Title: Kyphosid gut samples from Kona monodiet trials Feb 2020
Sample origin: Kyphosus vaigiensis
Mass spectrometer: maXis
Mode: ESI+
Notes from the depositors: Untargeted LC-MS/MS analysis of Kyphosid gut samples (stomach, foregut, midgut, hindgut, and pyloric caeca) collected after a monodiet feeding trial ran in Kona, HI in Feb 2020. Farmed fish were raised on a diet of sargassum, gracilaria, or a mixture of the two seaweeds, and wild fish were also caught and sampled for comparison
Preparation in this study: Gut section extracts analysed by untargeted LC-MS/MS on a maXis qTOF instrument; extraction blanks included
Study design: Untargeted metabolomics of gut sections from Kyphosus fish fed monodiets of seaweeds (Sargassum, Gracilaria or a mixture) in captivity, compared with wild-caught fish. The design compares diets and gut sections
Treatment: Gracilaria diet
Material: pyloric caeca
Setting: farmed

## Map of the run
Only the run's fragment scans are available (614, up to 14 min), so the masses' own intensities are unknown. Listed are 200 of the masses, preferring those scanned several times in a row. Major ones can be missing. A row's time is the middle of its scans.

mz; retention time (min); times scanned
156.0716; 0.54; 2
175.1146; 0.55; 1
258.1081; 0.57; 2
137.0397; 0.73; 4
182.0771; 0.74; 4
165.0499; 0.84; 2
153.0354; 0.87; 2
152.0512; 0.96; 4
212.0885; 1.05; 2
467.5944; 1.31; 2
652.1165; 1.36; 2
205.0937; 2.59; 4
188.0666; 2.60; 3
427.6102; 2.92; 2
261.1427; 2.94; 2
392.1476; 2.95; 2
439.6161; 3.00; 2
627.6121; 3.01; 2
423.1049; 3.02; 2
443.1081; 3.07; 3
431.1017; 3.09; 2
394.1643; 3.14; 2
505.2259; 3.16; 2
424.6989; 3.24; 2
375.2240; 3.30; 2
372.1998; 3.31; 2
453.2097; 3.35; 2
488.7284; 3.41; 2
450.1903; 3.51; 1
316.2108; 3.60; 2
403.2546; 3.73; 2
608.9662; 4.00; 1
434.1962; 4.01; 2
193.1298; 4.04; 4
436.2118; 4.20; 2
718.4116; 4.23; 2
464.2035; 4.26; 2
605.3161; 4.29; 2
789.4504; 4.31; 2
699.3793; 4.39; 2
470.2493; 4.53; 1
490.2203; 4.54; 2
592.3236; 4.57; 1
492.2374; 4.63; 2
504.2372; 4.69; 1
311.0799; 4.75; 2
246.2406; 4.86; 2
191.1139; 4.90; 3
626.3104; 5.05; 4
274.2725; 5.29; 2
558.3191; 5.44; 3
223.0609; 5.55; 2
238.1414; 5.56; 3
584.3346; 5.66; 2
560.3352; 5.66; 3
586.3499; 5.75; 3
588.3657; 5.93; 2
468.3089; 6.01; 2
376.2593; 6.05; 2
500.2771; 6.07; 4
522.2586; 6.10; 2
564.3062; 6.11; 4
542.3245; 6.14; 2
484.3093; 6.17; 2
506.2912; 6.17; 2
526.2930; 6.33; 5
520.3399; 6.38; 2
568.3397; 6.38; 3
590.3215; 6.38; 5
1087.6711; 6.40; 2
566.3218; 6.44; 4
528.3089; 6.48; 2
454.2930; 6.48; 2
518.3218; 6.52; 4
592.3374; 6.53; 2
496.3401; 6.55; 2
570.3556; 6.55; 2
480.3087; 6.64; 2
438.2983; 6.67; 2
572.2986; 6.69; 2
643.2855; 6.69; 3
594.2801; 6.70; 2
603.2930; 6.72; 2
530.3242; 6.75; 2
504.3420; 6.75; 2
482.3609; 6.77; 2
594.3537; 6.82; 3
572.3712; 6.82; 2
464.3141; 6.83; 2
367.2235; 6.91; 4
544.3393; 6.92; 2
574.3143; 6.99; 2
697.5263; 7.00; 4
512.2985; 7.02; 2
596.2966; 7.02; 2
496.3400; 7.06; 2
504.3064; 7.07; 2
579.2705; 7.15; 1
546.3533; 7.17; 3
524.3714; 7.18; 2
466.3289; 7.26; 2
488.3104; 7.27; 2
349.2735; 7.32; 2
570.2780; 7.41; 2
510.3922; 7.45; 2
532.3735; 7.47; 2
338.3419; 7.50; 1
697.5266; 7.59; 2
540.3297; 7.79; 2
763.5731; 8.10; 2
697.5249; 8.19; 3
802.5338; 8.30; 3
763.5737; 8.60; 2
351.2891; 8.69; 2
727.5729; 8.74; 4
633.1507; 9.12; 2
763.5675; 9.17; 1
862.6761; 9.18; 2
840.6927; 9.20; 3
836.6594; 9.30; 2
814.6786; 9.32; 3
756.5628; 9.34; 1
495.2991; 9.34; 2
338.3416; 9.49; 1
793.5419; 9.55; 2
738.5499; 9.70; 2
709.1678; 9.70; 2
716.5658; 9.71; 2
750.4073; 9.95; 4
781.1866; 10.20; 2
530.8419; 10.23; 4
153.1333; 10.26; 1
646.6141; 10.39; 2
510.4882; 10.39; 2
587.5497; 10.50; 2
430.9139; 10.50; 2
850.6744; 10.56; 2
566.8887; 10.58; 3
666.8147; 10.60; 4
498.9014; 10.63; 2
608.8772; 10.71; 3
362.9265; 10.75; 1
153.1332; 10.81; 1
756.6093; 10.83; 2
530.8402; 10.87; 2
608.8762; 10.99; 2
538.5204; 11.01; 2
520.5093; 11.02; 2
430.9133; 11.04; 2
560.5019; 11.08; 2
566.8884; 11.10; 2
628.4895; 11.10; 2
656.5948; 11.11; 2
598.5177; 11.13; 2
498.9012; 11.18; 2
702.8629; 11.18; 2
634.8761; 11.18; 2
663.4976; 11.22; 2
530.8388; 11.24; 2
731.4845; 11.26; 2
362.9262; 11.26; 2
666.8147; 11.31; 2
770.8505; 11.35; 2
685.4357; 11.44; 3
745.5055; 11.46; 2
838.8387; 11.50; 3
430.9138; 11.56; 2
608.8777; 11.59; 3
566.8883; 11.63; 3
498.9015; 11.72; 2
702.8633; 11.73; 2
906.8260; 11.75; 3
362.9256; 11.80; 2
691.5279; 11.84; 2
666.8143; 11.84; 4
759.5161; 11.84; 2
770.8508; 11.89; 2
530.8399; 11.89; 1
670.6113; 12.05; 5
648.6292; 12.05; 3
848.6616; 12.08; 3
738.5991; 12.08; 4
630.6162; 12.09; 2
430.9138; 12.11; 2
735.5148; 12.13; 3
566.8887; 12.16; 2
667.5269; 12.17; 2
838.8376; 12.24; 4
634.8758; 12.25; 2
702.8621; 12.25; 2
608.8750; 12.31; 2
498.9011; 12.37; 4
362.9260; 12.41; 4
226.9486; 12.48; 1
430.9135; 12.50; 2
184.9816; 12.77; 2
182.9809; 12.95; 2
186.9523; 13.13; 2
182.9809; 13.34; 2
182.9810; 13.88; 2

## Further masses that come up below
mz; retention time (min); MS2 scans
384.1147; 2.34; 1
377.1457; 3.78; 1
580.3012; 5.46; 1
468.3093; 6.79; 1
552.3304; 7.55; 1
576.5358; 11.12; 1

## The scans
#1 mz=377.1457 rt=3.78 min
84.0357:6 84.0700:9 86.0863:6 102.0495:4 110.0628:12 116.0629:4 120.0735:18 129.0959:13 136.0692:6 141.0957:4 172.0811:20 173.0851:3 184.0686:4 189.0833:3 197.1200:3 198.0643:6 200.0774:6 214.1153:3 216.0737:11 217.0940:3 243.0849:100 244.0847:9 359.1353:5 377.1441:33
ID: [M+H]+ of C17H20N4O6, probably Riboflavin, Cc1cc2nc3c(=O)[nH]c(=O)nc-3n(CC(O)C(O)C(O)CO)c2cc1C. (p = 0.82). Likely class: Pteridines and derivatives. A better scan would help confirm this.
Structure candidates for C17H20N4O6 [M+H]+, most likely first: Riboflavin, Cc1cc2nc3c(=O)[nH]c(=O)nc-3n(CC(O)C(O)C(O)CO)c2cc1C, p=82% | other, p=18%
Annotated peaks: m/z 377.1441 precursor | m/z 359.1353 C17H19N4O5+ | m/z 243.0849 C9H13N3O5+• | m/z 216.0737 C8H12N2O5+•

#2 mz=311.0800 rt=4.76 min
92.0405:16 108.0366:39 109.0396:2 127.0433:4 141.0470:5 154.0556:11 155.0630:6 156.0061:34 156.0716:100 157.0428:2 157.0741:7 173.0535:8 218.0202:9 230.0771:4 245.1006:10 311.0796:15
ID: Likely Sulfadimethoxine, COc1cc(NS(=O)(=O)c2ccc(N)cc2)nc(OC)n1 or a close isomer (C12H14N4O4S, [M+H]+). (p = 0.73).
Structure candidates for C12H14N4O4S [M+H]+, most likely first: Sulfadimethoxine, COc1cc(NS(=O)(=O)c2ccc(N)cc2)nc(OC)n1, p=24% | Sulfadoxine, COc1ncnc(NS(=O)(=O)c2ccc(N)cc2)c1OC, p=11% | sulphamoprine, COc1cc(OC)nc(NS(=O)(=O)c2ccc(N)cc2)n1, p=3% | other, p=62%
Annotated peaks: m/z 311.0796 precursor | m/z 155.0630 C7H11N2S+ | m/z 154.0556 C7H10N2S+•

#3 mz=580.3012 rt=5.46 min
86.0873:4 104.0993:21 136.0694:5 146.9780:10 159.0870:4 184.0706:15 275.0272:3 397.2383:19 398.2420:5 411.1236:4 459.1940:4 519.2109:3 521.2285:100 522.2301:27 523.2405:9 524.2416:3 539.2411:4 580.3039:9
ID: A weak lead: LPC 20:5;O, C28H48NO8P, [M+Na]+. (p = 0.52).
Annotated peaks: m/z 580.3039 precursor | m/z 521.2285 C25H39NaO8P+ | m/z 397.2383 C25H33O4+

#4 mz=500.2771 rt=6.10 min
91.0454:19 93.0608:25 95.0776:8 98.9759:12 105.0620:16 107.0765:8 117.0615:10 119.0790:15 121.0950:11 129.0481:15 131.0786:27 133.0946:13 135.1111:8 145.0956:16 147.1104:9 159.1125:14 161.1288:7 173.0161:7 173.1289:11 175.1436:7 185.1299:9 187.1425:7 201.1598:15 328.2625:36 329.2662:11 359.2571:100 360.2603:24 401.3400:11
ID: LPE 20:5, C25H42NO7P, [M+H]+; lysophosphatidylethanolamine by its class-specific fragments.
Annotated peaks: m/z 359.2571 C23H35O3+ | m/z 328.2625 C22H34NO+

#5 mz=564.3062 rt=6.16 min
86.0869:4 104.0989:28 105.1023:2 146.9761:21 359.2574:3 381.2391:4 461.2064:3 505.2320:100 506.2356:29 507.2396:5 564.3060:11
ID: Probably LPC 20:5, C28H48NO7P, as [M+Na]+. (p = 0.81).
Annotated peaks: m/z 564.3060 precursor | m/z 505.2320 C25H39NaO7P+

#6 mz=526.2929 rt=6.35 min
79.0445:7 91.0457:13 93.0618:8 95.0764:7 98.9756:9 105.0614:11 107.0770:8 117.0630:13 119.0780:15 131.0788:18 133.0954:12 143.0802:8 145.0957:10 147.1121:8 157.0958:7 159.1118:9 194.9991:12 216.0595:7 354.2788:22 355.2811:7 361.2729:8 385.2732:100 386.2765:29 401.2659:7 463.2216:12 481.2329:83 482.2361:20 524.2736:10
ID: Fragments are those of a lysophosphatidylethanolamine. Mass fits LPE 22:6, C27H44NO7P, as [M+H]+. The chain is known only by its carbons and double bonds.
Annotated peaks: m/z 385.2732 C25H37O3+ | m/z 361.2729 C23H37O3+ | m/z 354.2788 C24H36NO+

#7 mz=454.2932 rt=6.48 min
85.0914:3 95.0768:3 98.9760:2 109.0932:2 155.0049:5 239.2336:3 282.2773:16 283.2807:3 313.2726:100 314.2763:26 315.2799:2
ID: [M+H]+ of LPE 16:0, C21H44NO7P (rule-based lipid annotation).
Annotated peaks: m/z 313.2726 C19H37O3+

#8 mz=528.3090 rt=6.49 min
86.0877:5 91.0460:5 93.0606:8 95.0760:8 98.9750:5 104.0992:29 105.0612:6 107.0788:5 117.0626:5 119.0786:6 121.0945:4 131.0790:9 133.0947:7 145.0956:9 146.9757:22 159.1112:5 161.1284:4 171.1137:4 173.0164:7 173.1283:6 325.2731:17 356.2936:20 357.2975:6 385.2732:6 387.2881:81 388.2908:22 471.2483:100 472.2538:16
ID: Lipid: LPE 22:5 (C27H46NO7P, [M+H]+).
Annotated peaks: m/z 387.2881 C25H39O3+ | m/z 385.2732 C25H37O3+ | m/z 356.2936 C24H38NO+ | m/z 325.2731 C20H37O3+

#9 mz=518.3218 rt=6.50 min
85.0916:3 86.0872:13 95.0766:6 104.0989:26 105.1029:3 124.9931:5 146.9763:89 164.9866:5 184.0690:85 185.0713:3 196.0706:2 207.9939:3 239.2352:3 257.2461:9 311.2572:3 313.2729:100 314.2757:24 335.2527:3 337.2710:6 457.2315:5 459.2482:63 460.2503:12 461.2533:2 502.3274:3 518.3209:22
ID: Probably LPC 16:0, C24H50NO7P, as [M+Na]+.

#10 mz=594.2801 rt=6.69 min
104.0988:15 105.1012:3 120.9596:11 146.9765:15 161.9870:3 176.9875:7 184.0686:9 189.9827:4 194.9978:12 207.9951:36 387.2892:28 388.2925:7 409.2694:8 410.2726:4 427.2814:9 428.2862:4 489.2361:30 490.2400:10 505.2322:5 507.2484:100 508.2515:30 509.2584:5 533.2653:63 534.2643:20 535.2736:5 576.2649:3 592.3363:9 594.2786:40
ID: Probably LPS 22:5, C28H46NO9P, as [M+Na]+. (p = 0.75).
Annotated peaks: m/z 594.2786 precursor | m/z 533.2653 C27H43NaO7P+ | m/z 507.2484 C25H41NaO7P+ | m/z 505.2322 C25H39NaO7P+ | m/z 387.2892 C25H39O3+

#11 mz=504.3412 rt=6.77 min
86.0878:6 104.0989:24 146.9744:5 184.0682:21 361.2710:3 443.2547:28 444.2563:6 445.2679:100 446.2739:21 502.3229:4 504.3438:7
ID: A weak lead: LPC O-16:0, C24H52NO6P, [M+Na]+. (p = 0.61).
Annotated peaks: m/z 504.3438 precursor | m/z 445.2679 C21H43NaO6P+

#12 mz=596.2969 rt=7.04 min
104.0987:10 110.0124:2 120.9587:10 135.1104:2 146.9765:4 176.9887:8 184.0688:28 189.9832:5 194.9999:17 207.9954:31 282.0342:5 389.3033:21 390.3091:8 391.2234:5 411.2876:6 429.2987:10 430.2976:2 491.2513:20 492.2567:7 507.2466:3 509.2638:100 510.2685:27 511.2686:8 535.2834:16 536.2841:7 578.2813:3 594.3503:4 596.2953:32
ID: A weak lead: LPS 22:4, C28H48NO9P, [M+Na]+. (p = 0.57).
Annotated peaks: m/z 596.2953 precursor | m/z 509.2638 C25H43NaO7P+ | m/z 389.3033 C23H42NaO3+

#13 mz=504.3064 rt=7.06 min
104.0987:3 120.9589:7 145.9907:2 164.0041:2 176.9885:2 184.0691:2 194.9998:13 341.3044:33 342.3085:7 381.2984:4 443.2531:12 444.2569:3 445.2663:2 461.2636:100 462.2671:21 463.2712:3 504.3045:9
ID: C23H48NO7P, [M+Na]+: LPE 18:0 or an isomer (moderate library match). Belongs to lysophosphatidylethanolamine.
Annotated peaks: m/z 504.3045 precursor | m/z 461.2636 C21H43NaO7P+ | m/z 443.2531 C21H41NaO6P+ | m/z 381.2984 C21H42NaO4+ | m/z 341.3044 C21H41O3+

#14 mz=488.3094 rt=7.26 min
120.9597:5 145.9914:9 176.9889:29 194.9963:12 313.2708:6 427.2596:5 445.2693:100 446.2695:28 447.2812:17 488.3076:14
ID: A weak lead: LPE O-18:1, C23H48NO6P, [M+Na]+. (p = 0.69).
Annotated peaks: m/z 488.3076 precursor | m/z 445.2693 C21H43NaO6P+ | m/z 427.2596 C21H41NaO5P+

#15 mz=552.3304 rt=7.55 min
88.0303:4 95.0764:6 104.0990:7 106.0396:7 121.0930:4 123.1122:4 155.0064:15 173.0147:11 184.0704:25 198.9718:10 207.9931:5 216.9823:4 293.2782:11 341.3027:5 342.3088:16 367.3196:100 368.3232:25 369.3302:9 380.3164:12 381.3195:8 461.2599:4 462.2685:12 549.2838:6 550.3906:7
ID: A weak lead: LPS 20:1, C26H50NO9P, [M+H]+. A better scan would help confirm this. (p = 0.52).
Annotated peaks: m/z 380.3164 C23H42NO3+ | m/z 367.3196 C23H43O3+

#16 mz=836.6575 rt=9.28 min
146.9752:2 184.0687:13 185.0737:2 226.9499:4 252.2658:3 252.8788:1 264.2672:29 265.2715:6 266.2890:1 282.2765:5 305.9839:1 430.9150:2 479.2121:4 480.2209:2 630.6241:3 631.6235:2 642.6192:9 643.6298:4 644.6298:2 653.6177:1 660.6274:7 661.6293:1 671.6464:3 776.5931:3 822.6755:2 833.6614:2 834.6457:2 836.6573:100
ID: [M+Na]+ of HexCer 41:1;O3, C47H91NO9. This ion alone may not settle the call. (p = 0.92).
Annotated peaks: m/z 836.6573 precursor | m/z 660.6274 C41H83NNaO3+ | m/z 644.6298 C41H83NNaO2+ | m/z 642.6192 C43H80NO2+ | m/z 264.2672 C16H35NNa+

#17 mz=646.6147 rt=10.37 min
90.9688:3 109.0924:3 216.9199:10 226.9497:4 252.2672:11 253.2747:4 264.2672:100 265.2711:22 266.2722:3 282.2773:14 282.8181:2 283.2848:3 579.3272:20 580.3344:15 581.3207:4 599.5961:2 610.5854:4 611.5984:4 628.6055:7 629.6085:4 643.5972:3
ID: Cer 18:1;O2/24:2, C42H79NO3, [M+H]+; ceramide by its class-specific fragments. Double-bond positions are not determined.
Annotated peaks: m/z 628.6055 C42H78NO2+

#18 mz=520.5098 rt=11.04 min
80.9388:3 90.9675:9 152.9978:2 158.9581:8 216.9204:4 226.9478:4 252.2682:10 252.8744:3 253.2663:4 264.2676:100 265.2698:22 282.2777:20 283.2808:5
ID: Lipid: Cer 18:1;O2/16:0 (C34H67NO3, [M+H-H2O]+).
Annotated peaks: m/z 264.2676 C18H34N+ | m/z 252.2682 C17H34N+

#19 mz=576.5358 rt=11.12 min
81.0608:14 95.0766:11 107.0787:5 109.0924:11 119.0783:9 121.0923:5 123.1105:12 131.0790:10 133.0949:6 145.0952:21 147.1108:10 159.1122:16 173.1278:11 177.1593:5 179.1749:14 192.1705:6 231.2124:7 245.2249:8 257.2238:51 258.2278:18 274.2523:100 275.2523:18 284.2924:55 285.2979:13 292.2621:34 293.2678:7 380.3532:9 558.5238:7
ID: A weak lead: Cer 37:3;O2, C37H69NO3, [M+H]+. Much of the strong signal is not assigned to this ion.

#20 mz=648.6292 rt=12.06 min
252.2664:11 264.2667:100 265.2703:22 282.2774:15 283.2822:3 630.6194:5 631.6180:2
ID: Fragments are those of a ceramide. Mass fits Cer 18:1;O2/24:1, C42H81NO3, as [M+H]+. Double-bond positions are not determined.
Annotated peaks: m/z 630.6194 C42H80NO2+

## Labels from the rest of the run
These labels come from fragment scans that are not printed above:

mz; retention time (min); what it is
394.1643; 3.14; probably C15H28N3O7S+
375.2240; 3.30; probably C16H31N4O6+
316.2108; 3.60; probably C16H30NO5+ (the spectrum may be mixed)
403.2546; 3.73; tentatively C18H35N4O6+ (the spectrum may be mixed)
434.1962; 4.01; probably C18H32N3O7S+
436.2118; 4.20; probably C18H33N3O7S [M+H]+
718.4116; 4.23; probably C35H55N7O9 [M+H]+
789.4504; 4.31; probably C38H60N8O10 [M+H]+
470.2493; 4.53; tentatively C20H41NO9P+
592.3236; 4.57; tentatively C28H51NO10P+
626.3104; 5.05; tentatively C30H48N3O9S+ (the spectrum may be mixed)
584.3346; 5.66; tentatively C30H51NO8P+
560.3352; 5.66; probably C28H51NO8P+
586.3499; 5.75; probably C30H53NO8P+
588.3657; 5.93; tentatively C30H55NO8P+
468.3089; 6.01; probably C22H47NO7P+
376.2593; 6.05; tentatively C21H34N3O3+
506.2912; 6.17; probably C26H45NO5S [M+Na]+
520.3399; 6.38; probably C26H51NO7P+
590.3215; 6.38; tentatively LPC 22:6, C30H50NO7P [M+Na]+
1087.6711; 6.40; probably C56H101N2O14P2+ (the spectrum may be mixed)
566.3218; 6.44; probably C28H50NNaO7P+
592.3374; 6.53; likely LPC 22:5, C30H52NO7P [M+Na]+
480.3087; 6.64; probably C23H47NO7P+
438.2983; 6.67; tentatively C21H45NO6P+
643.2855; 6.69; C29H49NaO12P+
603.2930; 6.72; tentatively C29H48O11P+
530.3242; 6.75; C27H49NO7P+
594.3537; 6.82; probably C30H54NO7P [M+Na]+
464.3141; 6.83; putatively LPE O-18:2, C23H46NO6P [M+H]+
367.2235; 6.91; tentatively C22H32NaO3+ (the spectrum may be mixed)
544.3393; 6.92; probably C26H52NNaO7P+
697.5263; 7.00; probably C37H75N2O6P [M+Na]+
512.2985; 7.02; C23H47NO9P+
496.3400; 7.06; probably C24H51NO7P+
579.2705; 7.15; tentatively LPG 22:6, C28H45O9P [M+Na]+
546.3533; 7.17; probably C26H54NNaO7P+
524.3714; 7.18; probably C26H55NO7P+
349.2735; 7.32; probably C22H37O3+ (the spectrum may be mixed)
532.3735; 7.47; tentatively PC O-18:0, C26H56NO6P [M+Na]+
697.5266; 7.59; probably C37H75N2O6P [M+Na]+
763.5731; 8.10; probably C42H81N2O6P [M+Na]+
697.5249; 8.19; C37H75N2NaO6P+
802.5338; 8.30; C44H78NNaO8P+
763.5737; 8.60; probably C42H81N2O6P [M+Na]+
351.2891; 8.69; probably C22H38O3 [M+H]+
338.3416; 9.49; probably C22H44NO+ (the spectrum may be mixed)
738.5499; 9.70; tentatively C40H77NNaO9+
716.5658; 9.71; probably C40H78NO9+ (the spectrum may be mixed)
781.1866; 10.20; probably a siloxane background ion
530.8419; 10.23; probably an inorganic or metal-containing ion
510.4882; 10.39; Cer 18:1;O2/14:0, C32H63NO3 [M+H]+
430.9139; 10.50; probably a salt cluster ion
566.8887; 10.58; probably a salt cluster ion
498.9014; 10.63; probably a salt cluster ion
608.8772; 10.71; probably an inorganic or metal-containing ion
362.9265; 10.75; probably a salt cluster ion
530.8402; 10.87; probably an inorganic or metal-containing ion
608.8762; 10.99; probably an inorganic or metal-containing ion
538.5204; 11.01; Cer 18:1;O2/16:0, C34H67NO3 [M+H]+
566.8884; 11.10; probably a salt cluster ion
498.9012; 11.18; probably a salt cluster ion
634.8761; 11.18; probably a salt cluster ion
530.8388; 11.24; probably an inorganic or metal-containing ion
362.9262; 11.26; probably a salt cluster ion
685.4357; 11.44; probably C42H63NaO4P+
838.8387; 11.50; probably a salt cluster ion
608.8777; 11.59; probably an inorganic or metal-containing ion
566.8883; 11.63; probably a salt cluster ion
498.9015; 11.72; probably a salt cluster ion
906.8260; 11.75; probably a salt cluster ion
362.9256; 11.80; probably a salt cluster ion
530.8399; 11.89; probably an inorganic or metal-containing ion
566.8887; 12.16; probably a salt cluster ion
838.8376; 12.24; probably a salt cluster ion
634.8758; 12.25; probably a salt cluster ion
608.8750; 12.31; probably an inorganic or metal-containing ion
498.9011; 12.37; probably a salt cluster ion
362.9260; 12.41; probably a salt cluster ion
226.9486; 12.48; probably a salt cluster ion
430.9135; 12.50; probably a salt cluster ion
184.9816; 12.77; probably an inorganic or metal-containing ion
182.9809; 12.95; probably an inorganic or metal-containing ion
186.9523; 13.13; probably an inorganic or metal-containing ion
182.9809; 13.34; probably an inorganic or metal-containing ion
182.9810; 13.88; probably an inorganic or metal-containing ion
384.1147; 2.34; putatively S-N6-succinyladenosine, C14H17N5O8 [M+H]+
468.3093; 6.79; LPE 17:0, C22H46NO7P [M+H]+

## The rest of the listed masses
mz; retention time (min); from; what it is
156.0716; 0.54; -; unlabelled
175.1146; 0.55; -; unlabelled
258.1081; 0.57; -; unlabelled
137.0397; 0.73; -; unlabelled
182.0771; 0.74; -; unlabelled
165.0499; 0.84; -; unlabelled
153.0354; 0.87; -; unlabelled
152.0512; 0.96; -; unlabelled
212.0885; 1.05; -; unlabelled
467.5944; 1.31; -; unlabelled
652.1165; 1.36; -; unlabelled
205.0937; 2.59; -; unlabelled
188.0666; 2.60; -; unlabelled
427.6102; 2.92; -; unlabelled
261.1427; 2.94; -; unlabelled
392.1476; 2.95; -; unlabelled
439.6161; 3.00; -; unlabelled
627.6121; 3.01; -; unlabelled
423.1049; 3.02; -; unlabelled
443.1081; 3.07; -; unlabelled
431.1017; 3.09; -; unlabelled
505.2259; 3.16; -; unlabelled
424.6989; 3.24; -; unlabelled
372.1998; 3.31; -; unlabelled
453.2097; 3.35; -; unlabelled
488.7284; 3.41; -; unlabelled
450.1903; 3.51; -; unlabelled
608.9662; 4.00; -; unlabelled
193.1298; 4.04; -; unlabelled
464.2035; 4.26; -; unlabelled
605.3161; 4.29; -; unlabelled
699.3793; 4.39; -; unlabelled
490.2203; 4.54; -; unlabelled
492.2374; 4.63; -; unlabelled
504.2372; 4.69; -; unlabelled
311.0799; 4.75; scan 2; likely Sulfadimethoxine or an isomer, C12H14N4O4S [M+H]+, often an added standard
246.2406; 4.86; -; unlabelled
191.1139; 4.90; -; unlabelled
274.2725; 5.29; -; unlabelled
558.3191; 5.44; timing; probably [M+H]+ of the molecule that gives 580.3012 (tentatively LPC 20:5;O)
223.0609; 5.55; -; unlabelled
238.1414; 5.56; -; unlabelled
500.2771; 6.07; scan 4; LPE 20:5, C25H42NO7P [M+H]+
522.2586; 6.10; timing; probably [M+Na]+ of the molecule that gives 500.2771 (LPE 20:5)
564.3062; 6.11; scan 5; likely LPC 20:5, C28H48NO7P [M+Na]+
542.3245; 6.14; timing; probably [M+H]+ of the molecule that gives 564.3062 (likely LPC 20:5)
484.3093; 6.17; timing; probably [M+H]+ of the molecule that gives 506.2912 (C26H45NO5S)
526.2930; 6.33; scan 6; LPE 22:6, C27H44NO7P [M+H]+
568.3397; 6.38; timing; probably [M+H]+ of the molecule that gives 590.3215 (tentatively LPC 22:6)
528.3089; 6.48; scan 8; LPE 22:5, C27H46NO7P [M+H]+
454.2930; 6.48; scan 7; LPE 16:0, C21H44NO7P [M+H]+
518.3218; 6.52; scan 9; likely LPC 16:0, C24H50NO7P [M+Na]+
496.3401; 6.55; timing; probably [M+H]+ of the molecule that gives 518.3218 (likely LPC 16:0)
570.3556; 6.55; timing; probably [M+H]+ of the molecule that gives 592.3374 (likely LPC 22:5)
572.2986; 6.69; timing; probably [M+H]+ of the molecule that gives 594.2801 (likely LPS 22:5)
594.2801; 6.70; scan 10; likely LPS 22:5, C28H46NO9P [M+Na]+
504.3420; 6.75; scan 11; tentatively LPC O-16:0, C24H52NO6P [M+Na]+
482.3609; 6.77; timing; probably [M+H]+ of the molecule that gives 504.3420 (tentatively LPC O-16:0)
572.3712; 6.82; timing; probably [M+H]+ of the molecule that gives 594.3537 (C30H54NO7P)
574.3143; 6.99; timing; probably [M+H]+ of the molecule that gives 596.2966 (tentatively LPS 22:4)
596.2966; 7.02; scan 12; tentatively LPS 22:4, C28H48NO9P [M+Na]+
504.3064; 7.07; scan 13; tentatively LPE 18:0 or an isomer, C23H48NO7P [M+Na]+
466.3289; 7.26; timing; probably [M+H]+ of the molecule that gives 488.3104 (tentatively LPE O-18:1)
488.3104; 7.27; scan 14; tentatively LPE O-18:1, C23H48NO6P [M+Na]+
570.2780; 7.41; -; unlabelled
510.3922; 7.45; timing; probably [M+H]+ of the molecule that gives 532.3735 (tentatively PC O-18:0)
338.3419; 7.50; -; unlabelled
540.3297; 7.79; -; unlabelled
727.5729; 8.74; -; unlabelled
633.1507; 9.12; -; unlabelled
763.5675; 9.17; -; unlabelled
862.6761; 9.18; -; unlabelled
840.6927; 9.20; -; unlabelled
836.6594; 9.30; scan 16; likely HexCer 41:1;O3, C47H91NO9 [M+Na]+
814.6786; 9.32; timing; probably [M+H]+ of the molecule that gives 836.6594 (likely HexCer 41:1;O3)
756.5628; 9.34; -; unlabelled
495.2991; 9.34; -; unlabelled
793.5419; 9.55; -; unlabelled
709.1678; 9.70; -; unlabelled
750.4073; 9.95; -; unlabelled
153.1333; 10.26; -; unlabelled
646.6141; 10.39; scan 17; Cer 18:1;O2/24:2, C42H79NO3 [M+H]+
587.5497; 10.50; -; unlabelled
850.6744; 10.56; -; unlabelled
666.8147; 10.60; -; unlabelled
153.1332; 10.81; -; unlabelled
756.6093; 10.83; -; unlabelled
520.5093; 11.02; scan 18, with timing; probably [M+H-H2O]+ of the molecule that gives 538.5204 (Cer 18:1;O2/16:0)
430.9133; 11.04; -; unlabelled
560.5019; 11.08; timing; probably [M+Na]+ of the molecule that gives 538.5204 (Cer 18:1;O2/16:0)
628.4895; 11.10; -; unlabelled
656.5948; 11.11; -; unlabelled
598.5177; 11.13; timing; probably [M+Na]+ of the molecule that gives 576.5358 (tentatively Cer 37:3;O2)
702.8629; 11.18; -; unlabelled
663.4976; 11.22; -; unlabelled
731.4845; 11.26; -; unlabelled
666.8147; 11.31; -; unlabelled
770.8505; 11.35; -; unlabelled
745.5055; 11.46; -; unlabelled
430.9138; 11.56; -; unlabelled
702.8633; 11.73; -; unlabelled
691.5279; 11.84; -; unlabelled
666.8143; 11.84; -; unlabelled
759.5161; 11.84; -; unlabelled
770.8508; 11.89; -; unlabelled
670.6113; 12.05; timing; probably [M+Na]+ of the molecule that gives 648.6292 (Cer 18:1;O2/24:1)
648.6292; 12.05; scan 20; Cer 18:1;O2/24:1, C42H81NO3 [M+H]+
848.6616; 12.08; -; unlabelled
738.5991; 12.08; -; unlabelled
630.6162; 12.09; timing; probably [M+H-H2O]+ of the molecule that gives 648.6292 (Cer 18:1;O2/24:1)
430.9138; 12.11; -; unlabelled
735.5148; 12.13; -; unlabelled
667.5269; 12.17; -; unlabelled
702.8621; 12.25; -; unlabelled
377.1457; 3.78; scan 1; likely Riboflavin, C17H20N4O6 [M+H]+
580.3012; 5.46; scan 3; tentatively LPC 20:5;O, C28H48NO8P [M+Na]+
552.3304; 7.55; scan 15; tentatively LPS 20:1, C26H50NO9P [M+H]+
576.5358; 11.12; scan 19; tentatively Cer 37:3;O2, C37H69NO3 [M+H]+ (the spectrum may be mixed)

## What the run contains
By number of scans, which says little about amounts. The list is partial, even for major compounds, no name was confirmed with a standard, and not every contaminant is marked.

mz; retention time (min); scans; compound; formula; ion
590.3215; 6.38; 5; tentatively LPC 22:6; C30H50NO7P; [M+Na]+
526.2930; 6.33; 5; LPE 22:6; C27H44NO7P; [M+H]+
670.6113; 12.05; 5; Cer 18:1;O2/24:1; C42H81NO3; probably [M+Na]+
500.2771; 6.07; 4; LPE 20:5; C25H42NO7P; [M+H]+
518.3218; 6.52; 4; likely LPC 16:0; C24H50NO7P; [M+Na]+
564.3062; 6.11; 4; likely LPC 20:5; C28H48NO7P; [M+Na]+
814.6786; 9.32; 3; likely HexCer 41:1;O3; C47H91NO9; probably [M+H]+
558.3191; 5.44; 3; tentatively LPC 20:5;O; C28H48NO8P; probably [M+H]+
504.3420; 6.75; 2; tentatively LPC O-16:0; C24H52NO6P; [M+Na]+
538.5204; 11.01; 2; Cer 18:1;O2/16:0; C34H67NO3; [M+H]+
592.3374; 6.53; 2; likely LPC 22:5; C30H52NO7P; [M+Na]+
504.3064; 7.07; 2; tentatively LPE 18:0 or an isomer; C23H48NO7P; [M+Na]+
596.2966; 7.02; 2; tentatively LPS 22:4; C28H48NO9P; [M+Na]+
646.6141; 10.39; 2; Cer 18:1;O2/24:2; C42H79NO3; [M+H]+
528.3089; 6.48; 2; LPE 22:5; C27H46NO7P; [M+H]+
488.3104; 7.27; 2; tentatively LPE O-18:1; C23H48NO6P; [M+Na]+
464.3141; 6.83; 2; putatively LPE O-18:2; C23H46NO6P; [M+H]+
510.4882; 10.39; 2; Cer 18:1;O2/14:0; C32H63NO3; [M+H]+
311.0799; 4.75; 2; likely Sulfadimethoxine or an isomer, often an added standard; C12H14N4O4S; [M+H]+
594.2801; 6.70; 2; likely LPS 22:5; C28H46NO9P; [M+Na]+
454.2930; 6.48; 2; LPE 16:0; C21H44NO7P; [M+H]+
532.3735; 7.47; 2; tentatively PC O-18:0; C26H56NO6P; [M+Na]+
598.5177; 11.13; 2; tentatively Cer 37:3;O2 (the spectrum may be mixed); C37H69NO3; probably [M+Na]+
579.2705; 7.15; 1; tentatively LPG 22:6; C28H45O9P; [M+Na]+
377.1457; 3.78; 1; likely Riboflavin; C17H20N4O6; [M+H]+
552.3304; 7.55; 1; tentatively LPS 20:1; C26H50NO9P; [M+H]+
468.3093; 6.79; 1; LPE 17:0; C22H46NO7P; [M+H]+
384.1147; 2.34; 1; putatively S-N6-succinyladenosine; C14H17N5O8; [M+H]+